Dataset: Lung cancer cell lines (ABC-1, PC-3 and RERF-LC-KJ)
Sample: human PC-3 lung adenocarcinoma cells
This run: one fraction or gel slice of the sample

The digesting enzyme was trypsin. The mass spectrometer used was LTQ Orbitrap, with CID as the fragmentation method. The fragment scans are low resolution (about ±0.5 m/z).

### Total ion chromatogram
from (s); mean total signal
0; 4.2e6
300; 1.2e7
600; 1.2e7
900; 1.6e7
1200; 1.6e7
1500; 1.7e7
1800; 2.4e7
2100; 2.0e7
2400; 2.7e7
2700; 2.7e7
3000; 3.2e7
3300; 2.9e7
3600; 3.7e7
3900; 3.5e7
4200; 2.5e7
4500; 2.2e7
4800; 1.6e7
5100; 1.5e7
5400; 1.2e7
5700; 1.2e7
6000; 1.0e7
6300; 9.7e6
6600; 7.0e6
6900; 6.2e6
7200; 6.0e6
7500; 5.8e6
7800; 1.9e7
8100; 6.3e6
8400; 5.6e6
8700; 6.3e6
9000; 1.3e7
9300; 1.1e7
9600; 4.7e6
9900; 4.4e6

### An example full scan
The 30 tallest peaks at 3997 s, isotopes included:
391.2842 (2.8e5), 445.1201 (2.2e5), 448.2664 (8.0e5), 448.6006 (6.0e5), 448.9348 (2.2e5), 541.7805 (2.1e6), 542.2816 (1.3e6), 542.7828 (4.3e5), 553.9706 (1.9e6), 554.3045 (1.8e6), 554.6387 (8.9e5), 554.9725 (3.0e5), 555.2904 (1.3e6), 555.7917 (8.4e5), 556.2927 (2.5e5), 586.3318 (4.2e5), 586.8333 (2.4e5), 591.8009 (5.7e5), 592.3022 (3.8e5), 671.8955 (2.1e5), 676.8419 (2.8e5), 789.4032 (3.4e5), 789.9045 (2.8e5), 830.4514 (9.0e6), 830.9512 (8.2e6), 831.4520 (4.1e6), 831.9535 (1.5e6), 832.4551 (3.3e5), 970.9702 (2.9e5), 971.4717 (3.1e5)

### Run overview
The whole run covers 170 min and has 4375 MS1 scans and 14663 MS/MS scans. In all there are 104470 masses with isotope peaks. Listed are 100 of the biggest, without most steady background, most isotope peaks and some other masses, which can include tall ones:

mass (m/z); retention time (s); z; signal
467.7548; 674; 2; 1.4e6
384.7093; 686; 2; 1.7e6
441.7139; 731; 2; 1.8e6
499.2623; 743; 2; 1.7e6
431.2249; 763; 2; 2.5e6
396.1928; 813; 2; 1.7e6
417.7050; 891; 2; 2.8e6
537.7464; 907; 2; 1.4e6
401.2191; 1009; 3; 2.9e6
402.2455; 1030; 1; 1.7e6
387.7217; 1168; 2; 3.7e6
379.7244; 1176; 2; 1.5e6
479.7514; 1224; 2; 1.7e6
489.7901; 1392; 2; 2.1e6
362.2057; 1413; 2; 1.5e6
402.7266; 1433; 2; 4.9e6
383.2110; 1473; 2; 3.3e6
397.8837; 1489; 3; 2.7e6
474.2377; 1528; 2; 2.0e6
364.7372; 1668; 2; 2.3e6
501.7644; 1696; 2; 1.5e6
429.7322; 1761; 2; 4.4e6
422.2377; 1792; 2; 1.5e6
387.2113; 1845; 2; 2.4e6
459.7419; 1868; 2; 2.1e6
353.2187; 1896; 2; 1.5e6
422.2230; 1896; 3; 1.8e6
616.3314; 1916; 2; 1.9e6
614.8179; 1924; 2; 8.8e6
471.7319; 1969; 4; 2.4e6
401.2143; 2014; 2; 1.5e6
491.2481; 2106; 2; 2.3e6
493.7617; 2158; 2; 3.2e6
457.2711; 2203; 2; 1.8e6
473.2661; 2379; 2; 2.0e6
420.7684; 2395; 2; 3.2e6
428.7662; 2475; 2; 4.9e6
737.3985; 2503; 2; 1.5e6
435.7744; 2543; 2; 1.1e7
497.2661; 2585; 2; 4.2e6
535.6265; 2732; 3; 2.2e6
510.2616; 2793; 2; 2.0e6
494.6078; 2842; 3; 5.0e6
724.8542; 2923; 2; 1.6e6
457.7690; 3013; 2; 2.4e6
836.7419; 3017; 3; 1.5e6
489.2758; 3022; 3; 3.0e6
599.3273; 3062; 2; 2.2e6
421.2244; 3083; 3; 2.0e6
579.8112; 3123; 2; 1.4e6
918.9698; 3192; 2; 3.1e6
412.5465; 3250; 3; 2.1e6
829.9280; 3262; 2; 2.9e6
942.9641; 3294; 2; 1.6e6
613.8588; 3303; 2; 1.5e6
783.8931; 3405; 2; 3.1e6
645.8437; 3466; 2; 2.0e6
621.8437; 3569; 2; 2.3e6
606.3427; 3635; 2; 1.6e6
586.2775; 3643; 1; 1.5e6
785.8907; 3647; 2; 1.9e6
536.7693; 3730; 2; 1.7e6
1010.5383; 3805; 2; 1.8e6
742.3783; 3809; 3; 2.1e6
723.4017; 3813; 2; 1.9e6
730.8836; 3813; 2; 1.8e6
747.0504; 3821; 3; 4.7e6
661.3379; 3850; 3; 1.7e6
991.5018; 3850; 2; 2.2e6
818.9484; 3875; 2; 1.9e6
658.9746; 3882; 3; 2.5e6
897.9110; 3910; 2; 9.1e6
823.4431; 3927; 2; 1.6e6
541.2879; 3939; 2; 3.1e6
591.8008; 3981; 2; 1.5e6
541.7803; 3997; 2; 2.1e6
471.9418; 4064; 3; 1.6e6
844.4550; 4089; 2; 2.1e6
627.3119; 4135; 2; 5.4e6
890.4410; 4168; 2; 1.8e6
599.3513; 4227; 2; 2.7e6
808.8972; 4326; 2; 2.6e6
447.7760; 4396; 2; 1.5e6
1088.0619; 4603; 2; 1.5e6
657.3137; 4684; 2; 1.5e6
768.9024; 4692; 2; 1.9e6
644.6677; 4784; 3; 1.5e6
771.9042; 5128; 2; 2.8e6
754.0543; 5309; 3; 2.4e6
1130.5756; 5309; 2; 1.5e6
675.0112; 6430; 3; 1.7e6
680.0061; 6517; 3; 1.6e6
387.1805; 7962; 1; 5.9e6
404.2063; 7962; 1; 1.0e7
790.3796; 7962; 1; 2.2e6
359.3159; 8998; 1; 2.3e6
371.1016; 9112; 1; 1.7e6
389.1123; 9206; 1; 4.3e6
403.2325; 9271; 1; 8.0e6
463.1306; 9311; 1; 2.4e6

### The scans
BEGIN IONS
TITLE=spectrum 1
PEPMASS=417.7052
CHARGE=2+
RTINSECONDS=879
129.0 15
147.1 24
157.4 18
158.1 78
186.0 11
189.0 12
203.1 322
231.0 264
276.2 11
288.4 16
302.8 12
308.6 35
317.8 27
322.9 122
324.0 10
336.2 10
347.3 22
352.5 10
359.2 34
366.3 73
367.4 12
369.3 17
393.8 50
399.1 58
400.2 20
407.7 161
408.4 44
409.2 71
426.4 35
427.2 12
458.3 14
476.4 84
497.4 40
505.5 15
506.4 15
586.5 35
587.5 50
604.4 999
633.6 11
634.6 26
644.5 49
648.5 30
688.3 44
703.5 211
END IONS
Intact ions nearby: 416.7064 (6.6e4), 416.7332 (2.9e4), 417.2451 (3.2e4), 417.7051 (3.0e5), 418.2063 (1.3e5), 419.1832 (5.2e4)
Explained peaks: y1 (147.1), a2 (203.1), b2 (231.0), y3 (347.3), b3 (359.2), y4 (476.4), y5-H2O (586.5), y5 (604.4), b6 (688.3), y6 (703.5)
Peptide: MVQEAEK
Confidence: confident, 99%
Protein: Heat shock cognate 71 kDa protein (HSPA8, P11142) (or a close relative)

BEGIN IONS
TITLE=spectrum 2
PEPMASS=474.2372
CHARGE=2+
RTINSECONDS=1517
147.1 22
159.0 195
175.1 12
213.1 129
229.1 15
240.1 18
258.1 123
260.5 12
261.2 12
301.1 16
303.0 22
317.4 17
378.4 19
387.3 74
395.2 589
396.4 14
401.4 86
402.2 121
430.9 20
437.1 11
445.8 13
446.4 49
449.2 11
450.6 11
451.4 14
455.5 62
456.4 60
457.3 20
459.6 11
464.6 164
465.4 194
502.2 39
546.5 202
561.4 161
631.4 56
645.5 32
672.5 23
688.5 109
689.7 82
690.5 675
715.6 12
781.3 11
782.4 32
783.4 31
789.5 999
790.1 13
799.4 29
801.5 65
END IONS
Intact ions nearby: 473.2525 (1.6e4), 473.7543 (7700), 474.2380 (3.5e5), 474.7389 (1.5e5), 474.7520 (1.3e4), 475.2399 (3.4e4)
Explained peaks: y1 (147.1), b3 (258.1), y3 (317.4), b4 (387.3), y7++ (395.2), y4 (446.4), precursor-H2O++ (465.4), b5 (502.2), y5 (561.4), b6 (631.4), y6-H2O (672.5), b7 (688.5), y6 (690.5), y7 (789.5), b8 (801.5)
Peptide: SAVEDEGLK
Confidence: confident, 99%
Protein: Heat shock 70 kDa protein 1A (HSPA1A, P0DMV8)

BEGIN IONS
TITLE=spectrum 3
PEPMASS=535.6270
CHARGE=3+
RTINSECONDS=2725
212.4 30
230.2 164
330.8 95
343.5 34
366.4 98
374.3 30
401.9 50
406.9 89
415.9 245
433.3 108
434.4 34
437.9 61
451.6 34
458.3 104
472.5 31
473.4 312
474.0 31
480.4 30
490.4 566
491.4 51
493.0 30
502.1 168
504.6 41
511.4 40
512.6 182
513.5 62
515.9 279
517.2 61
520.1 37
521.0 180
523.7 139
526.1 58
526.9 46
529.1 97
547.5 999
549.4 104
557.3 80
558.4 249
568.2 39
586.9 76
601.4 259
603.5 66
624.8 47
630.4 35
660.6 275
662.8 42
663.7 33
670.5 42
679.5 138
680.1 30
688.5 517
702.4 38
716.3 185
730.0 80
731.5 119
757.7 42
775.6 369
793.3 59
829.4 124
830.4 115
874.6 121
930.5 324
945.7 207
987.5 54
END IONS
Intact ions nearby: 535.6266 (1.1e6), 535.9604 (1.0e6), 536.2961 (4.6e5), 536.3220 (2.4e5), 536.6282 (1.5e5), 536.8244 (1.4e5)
Explained peaks: b2 (230.2), y7++ (330.8), b6++ (366.4), b7-H2O++ (406.9), b7++ (415.9), y4 (433.3), y4 isotope (434.4), y9++ (437.9), b8++ (473.4), y5 or b4 (490.4), y10++ (502.1), b9-H2O++ (521.0), y6 (547.5), b10-H2O++ or y11-H2O++ (549.4), y11++ or b10++ (558.4), b11++ (586.9), b5 (603.5), y7 (660.6), b13++ or y13-H2O++ (679.5), y13++ (688.5), b14++ (730.0), b6 (731.5), y8 (775.6), y9 (874.6), b8 (945.7)
Peptide: TKPYIQVDIGGGQTK
Confidence: confident, 99%
Protein: Endoplasmic reticulum chaperone BiP (HSPA5, P11021)

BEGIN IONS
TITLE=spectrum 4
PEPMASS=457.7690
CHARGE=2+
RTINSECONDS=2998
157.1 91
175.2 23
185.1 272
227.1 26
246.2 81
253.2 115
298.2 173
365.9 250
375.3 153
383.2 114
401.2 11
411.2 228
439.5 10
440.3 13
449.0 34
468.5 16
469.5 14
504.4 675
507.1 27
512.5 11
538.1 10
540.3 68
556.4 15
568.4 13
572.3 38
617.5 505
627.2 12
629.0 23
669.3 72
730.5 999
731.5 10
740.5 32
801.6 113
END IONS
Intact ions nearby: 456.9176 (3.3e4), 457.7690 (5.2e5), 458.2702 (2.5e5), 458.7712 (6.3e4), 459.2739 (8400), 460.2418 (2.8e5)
Explained peaks: a2 or y1-H2O (157.1), y1 (175.2), b2 (185.1), y2 (246.2), b3 (298.2), y6++ (365.9), y3 (375.3), b4 (411.2), precursor-H2O++ (449.0), y4 (504.4), b5 (540.3), y5 (617.5), b6 (669.3), y6 (730.5), y6 isotope (731.5), b7 (740.5), y7 (801.6)
Peptide: IALLEEAR
Confidence: confident, 98%
Protein: Ezrin (EZR, P15311) (or a close relative)

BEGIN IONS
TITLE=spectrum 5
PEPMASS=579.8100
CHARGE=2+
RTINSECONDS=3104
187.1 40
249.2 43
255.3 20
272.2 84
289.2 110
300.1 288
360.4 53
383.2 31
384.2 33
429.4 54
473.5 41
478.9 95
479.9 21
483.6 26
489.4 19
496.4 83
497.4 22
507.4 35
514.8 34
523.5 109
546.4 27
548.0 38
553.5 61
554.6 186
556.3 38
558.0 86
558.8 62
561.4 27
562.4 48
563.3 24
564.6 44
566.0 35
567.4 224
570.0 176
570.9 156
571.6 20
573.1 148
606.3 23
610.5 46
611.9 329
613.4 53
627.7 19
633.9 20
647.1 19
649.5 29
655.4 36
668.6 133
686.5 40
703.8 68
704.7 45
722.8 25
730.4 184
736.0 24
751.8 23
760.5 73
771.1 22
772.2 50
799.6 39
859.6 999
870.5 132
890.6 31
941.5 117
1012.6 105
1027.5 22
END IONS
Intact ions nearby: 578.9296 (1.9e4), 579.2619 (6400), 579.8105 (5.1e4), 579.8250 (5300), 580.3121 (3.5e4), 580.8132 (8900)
Explained peaks: a2 or y3-NH3 (272.2), y3 (289.2), b2 (300.1), y4 (360.4), b3 (429.4), y9++ (523.5), b5 (686.5), y7 (730.4), b6 (799.6), y8 (859.6), b7 (870.5), b8 (941.5), b9 (1012.6), y9-H2O (1027.5)
Peptide: LWEEQLAAAK
Confidence: confident, 99%
Protein: Glucosidase 2 subunit beta (PRKCSH, P14314)

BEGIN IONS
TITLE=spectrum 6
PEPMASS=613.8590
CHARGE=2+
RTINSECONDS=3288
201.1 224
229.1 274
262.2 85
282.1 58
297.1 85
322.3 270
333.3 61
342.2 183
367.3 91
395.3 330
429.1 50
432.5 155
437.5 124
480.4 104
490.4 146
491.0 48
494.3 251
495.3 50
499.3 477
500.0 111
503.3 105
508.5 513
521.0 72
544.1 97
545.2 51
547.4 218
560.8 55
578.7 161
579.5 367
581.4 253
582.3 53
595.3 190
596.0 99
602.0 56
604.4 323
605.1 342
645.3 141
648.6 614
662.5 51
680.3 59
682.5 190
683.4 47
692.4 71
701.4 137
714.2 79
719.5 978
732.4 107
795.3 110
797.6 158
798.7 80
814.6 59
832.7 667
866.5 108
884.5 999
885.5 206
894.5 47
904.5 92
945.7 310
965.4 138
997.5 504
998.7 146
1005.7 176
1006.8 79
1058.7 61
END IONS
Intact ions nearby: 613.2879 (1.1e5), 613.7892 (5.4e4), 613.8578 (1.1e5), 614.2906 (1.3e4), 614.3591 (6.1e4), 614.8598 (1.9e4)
Explained peaks: y2 (262.2), y3 (333.3), a4 (367.3), b4 (395.3), y4 (432.5), a5 (480.4), b5-H2O (490.4), b5 (508.5), y10-H2O++ (521.0), y5 (547.4), y11++ (578.7), b6 (579.5), precursor-H2O++ (605.1), y6 (648.6), b7-H2O (662.5), y7 (719.5), y8-H2O (814.6), y8 (832.7), b9 (894.5), y9 (945.7), y10 (1058.7)
Peptide: APILIATDVASR
Confidence: confident, 99%
Protein: Probable ATP-dependent RNA helicase DDX5 (DDX5, P17844) (or a close relative)

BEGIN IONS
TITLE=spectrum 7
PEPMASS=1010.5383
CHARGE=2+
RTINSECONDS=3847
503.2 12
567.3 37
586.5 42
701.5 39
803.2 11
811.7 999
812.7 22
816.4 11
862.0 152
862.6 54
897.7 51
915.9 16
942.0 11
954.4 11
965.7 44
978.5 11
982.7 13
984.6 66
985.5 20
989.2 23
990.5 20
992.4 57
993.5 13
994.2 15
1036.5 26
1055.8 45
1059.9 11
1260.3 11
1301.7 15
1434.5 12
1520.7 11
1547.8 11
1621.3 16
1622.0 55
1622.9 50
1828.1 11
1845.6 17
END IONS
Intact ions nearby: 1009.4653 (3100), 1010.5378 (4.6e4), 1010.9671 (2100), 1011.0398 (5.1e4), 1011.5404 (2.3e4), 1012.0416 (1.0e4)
Explained peaks: y5 (586.5), y6 (701.5), y15++ (811.7), y16++ (862.0), y17++ (897.7), b9 (965.7), y9 (984.6), y9 isotope (985.5), b10 (1036.5), y10 (1055.8), y15 (1622.0), y15 isotope (1622.9), b18-H2O (1828.1)
Peptide: ILATPPQEDAPSVDIANIR
Confidence: confident, 99%
Protein: Transketolase (TKT, P29401)

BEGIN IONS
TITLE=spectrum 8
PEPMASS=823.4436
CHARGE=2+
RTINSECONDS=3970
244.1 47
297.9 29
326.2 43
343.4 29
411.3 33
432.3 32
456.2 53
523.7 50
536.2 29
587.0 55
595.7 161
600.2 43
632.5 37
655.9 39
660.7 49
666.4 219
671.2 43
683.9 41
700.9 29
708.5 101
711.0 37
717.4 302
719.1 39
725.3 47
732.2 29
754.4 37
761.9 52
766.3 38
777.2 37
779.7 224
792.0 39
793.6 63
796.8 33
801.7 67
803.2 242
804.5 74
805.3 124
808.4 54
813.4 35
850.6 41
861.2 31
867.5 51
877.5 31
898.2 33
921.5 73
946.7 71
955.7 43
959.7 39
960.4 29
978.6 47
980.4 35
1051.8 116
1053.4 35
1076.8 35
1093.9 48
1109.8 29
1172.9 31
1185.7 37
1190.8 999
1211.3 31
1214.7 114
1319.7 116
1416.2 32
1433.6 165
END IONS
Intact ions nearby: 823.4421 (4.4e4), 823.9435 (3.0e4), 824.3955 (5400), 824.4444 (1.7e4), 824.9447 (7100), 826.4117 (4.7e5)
Explained peaks: y2-H2O (244.1), y4 (432.3), b4 (456.2), b5-NH3 (536.2), y12++ or y5 (595.7), y6 (666.4), b7-NH3 (708.5), y14++ (717.4), b7 (725.3), y7 (779.7), b9 (867.5), y9 (921.5), b10 (980.4), b11 (1051.8), y12 (1190.8), b12 (1214.7), y13 (1319.7), y14 (1433.6)
Peptide: VINEPTAAALAYGLDK
Confidence: confident, 99%
Protein: Stress-70 protein, mitochondrial (HSPA9, P38646)

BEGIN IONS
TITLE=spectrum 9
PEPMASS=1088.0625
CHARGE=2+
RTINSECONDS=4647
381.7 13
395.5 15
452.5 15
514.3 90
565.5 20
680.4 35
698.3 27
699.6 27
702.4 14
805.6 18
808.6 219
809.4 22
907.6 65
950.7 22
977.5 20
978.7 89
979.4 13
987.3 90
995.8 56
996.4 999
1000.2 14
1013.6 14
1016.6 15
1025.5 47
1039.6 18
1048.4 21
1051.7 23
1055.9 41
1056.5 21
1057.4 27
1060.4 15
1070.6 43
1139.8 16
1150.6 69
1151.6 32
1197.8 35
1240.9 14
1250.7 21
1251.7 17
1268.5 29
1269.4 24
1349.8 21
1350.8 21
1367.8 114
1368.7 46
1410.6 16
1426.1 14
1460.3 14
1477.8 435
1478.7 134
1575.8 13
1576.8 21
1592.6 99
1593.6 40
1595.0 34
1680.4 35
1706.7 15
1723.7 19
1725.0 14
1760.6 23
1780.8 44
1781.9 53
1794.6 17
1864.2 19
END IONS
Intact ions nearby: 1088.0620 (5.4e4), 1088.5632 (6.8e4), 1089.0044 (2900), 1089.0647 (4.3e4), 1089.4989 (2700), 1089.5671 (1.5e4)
Explained peaks: b6-H2O (565.5), b7 (698.3), y8 (808.6), y8 isotope (809.4), y9 (907.6), y10 (978.7), y20-H2O++ (987.3), y20++ (996.4), b10 (1025.5), y12 (1150.6), y12 isotope (1151.6), b12 (1197.8), b13-H2O (1250.7), b13-H2O isotope (1251.7), b13 (1268.5), b13 isotope (1269.4), b14-H2O (1349.8), b14-NH3 (1350.8), b14 (1367.8), b14 isotope (1368.7), y15 (1477.8), y15 isotope (1478.7), b17-H2O (1576.8), y16 (1592.6), y16 isotope (1593.6), b17 (1595.0), y18 (1780.8), y18 isotope (1781.9)
Peptide: LAPITSDPTEATAVGAVEASFK
Confidence: confident, 99%
Protein: Pyruvate kinase PKM (PKM, P14618)

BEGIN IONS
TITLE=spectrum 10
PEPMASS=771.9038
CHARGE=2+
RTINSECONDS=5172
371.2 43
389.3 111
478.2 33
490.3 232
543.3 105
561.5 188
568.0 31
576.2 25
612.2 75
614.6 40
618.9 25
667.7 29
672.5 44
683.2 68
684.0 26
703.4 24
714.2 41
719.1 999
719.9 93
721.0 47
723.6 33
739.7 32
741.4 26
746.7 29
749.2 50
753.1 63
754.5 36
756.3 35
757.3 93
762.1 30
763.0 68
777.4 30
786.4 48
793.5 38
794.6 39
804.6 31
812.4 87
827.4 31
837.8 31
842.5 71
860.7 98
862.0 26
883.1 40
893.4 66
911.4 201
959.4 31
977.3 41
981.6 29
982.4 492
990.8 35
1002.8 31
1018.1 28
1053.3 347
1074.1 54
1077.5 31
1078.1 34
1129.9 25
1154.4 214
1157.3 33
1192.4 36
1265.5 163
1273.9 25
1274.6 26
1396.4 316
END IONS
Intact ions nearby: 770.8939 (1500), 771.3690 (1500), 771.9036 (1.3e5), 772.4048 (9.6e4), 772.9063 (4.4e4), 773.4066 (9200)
Explained peaks: y3-H2O (371.2), y3 (389.3), y4 (490.3), y5-H2O (543.3), y5 (561.5), b7 (612.2), b8 (683.2), b8 isotope (684.0), b9 (812.4), y8-H2O (842.5), b10-H2O (893.4), b10 (911.4), b11 (982.4), b12 (1053.3), b13 (1154.4), b14-H2O (1265.5), b15 (1396.4)
Peptide: [+42.0106]-AAGVEAAAEVAATEIK
Confidence: confident, 99%
Protein: Heterogeneous nuclear ribonucleoprotein M (HNRNPM, P52272)

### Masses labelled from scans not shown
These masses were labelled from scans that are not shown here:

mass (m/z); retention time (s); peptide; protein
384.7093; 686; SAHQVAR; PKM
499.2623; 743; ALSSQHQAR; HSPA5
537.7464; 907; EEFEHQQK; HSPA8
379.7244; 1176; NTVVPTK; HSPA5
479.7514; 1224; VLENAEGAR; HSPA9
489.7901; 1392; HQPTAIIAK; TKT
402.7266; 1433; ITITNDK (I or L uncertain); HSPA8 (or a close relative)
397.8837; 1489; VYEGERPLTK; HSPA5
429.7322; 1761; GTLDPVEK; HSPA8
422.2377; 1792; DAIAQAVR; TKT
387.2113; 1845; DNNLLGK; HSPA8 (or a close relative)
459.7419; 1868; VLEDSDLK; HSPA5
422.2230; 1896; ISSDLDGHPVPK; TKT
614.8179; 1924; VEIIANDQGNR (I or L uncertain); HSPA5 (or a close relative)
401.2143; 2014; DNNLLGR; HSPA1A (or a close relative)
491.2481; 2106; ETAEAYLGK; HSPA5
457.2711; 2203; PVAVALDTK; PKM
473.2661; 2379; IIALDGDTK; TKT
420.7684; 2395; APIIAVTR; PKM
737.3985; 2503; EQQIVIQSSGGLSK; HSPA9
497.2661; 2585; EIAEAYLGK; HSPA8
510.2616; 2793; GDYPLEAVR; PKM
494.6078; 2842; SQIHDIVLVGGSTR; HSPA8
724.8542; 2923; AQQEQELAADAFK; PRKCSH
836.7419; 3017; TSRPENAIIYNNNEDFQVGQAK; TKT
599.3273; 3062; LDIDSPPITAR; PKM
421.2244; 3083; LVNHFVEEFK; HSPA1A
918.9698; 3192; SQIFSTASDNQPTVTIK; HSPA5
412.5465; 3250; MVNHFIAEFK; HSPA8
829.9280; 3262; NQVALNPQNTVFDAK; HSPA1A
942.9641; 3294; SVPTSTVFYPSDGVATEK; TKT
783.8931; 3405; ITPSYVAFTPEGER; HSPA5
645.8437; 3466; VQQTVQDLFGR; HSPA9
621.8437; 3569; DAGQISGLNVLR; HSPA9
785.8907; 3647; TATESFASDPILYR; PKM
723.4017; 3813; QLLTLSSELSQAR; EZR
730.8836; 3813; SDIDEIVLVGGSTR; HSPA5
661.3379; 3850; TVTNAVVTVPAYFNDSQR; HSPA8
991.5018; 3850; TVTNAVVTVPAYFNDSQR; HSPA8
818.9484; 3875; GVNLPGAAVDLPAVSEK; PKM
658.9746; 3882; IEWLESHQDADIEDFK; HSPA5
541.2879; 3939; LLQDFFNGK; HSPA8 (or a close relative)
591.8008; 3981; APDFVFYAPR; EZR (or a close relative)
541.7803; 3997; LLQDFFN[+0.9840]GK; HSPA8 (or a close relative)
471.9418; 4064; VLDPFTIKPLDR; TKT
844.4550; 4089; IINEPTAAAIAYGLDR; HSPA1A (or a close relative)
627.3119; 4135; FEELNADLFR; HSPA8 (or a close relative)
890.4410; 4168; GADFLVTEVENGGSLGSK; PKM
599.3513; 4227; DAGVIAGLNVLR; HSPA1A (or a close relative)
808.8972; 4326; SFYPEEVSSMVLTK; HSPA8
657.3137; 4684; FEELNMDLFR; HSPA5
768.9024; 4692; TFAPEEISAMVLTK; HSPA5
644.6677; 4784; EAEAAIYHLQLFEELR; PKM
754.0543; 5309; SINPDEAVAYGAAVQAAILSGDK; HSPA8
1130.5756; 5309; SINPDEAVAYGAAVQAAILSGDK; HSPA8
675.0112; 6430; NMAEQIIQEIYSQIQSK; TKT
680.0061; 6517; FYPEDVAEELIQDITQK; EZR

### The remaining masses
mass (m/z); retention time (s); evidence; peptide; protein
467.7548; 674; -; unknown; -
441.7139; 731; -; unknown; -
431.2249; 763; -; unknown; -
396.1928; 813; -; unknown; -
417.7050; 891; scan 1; MVQEAEK; HSPA8 (or a close relative)
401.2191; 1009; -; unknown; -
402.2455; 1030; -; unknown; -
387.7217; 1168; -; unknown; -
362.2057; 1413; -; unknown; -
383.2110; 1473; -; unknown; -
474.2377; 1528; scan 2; SAVEDEGLK; HSPA1A
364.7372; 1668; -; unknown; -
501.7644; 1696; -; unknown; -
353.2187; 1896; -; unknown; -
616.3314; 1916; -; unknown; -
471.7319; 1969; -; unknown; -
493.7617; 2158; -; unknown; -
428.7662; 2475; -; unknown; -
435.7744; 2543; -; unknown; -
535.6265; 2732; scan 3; TKPYIQVDIGGGQTK; HSPA5
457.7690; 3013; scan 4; IALLEEAR; EZR (or a close relative)
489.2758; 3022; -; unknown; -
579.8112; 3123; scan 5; LWEEQLAAAK; PRKCSH
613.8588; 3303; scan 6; APILIATDVASR; DDX5 (or a close relative)
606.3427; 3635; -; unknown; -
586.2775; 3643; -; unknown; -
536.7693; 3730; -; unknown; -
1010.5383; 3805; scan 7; ILATPPQEDAPSVDIANIR; TKT
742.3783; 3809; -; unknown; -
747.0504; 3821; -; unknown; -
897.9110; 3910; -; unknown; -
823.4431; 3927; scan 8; VINEPTAAALAYGLDK; HSPA9
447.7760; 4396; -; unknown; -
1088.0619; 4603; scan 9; LAPITSDPTEATAVGAVEASFK; PKM
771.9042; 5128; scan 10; [+42.0106]-AAGVEAAAEVAATEIK; HNRNPM
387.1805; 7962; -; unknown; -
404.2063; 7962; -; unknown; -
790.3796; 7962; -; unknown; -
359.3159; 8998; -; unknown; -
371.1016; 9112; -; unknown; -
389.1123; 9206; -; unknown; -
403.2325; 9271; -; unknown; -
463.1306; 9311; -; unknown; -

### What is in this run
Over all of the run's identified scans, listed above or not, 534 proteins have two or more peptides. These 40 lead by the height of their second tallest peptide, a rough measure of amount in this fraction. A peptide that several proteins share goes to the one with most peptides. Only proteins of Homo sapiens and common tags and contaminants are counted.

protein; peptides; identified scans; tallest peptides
Endoplasmic reticulum chaperone BiP (HSPA5, P11021); 45; 92; 9.0e6 8.8e6 4.3e6
Heat shock cognate 71 kDa protein (HSPA8, P11142); 35; 95; 7.0e6 6.9e6 5.4e6
Pyruvate kinase PKM (PKM, P14618); 37; 67; 3.2e6 3.0e6 2.2e6
Trypsin (P00761, Sus scrofa), a common contaminant; 7; 20; 9.0e6 2.8e6 1.4e6
Heat shock 70 kDa protein 1A (HSPA1A, P0DMV8); 25; 53; 2.9e6 2.7e6 2.5e6
Stress-70 protein, mitochondrial (HSPA9, P38646); 34; 73; 2.6e6 2.3e6 2.0e6
Ezrin (EZR, P15311); 36; 60; 2.4e6 2.1e6 2.0e6
Transketolase (TKT, P29401); 28; 52; 2.1e6 2.0e6 1.8e6
Heterogeneous nuclear ribonucleoprotein M (HNRNPM, P52272); 41; 95; 2.8e6 1.6e6 1.2e6
Glucosidase 2 subunit beta (PRKCSH, P14314); 18; 30; 1.6e6 1.4e6 1.3e6
Glycine--tRNA ligase (GARS1, P41250); 30; 47; 1.3e6 1.2e6 1.2e6
Heat shock protein HSP 90-beta (HSP90AB1, P08238); 26; 39; 1.5e6 1.2e6 9.7e5
Elongation factor 1-alpha 1 (EEF1A1, P68104) (or a close relative); 13; 19; 1.3e6 1.1e6 1.0e6
Heterogeneous nuclear ribonucleoprotein Q (SYNCRIP, O60506); 23; 33; 1.0e6 1.0e6 7.8e5
X-ray repair cross-complementing protein 6 (XRCC6, P12956); 23; 44; 1.3e6 9.8e5 9.3e5
Polyadenylate-binding protein 1 (PABPC1, P11940); 33; 53; 1.1e6 9.7e5 8.8e5
Protein disulfide-isomerase A4 (PDIA4, P13667); 30; 45; 1.0e6 8.9e5 8.2e5
Actin, cytoplasmic 2 (ACTG1, P63261) (or a close relative); 12; 17; 9.2e5 8.0e5 5.2e5
Far upstream element-binding protein 1 (FUBP1, Q96AE4); 23; 32; 8.7e5 7.9e5 7.3e5
Trifunctional enzyme subunit alpha, mitochondrial (HADHA, P40939); 29; 49; 7.6e5 7.6e5 7.1e5
V-type proton ATPase catalytic subunit A (ATP6V1A, P38606); 23; 38; 1.0e6 7.4e5 7.2e5
60 kDa heat shock protein, mitochondrial (HSPD1, P10809); 23; 37; 7.7e5 7.4e5 6.0e5
Myristoylated alanine-rich C-kinase substrate (MARCKS, P29966); 11; 16; 8.6e5 7.2e5 5.8e5
Sorting nexin-2 (SNX2, O60749); 19; 27; 8.8e5 6.9e5 6.0e5
Intercellular adhesion molecule 1 (ICAM1, P05362); 9; 10; 6.9e5 6.8e5 4.6e5
TATA-binding protein-associated factor 2N (TAF15, Q92804); 8; 11; 8.6e5 6.4e5 1.8e5
KH domain-containing, RNA-binding, signal transduction-associated protein 1 (KHDRBS1, Q07666); 7; 11; 1.0e6 6.3e5 2.5e5
Keratin, type II cytoskeletal 8 (KRT8, P05787); 27; 38; 6.7e5 6.1e5 6.0e5
Probable ATP-dependent RNA helicase DDX17 (DDX17, Q92841); 15; 19; 6.1e5 6.1e5 4.0e5
Tubulin alpha-1B chain (TUBA1B, P68363) (or a close relative); 15; 21; 6.7e5 6.0e5 6.0e5
ATP-dependent RNA helicase DDX3X (DDX3X, O00571); 24; 32; 6.3e5 5.9e5 5.7e5
Probable ATP-dependent RNA helicase DDX5 (DDX5, P17844); 15; 16; 1.5e6 5.9e5 3.3e5
Hematopoietic lineage cell-specific protein (HCLS1, P14317); 16; 26; 6.0e5 5.8e5 5.5e5
Lamin-B1 (LMNB1, P20700); 29; 39; 5.8e5 5.7e5 5.7e5
Far upstream element-binding protein 2 (KHSRP, Q92945); 24; 32; 5.9e5 5.6e5 4.6e5
Heterogeneous nuclear ribonucleoprotein R (HNRNPR, O43390); 17; 25; 7.9e5 5.6e5 4.2e5
Protein disulfide-isomerase (P4HB, P07237); 26; 32; 7.6e5 5.4e5 5.4e5
Src substrate cortactin (CTTN, Q14247); 25; 31; 5.6e5 5.3e5 5.3e5
Succinate dehydrogenase [ubiquinone] flavoprotein subunit, mitochondrial (SDHA, P31040); 18; 28; 9.0e5 5.1e5 5.0e5
Heterogeneous nuclear ribonucleoprotein K (HNRNPK, P61978); 17; 26; 5.7e5 4.9e5 4.6e5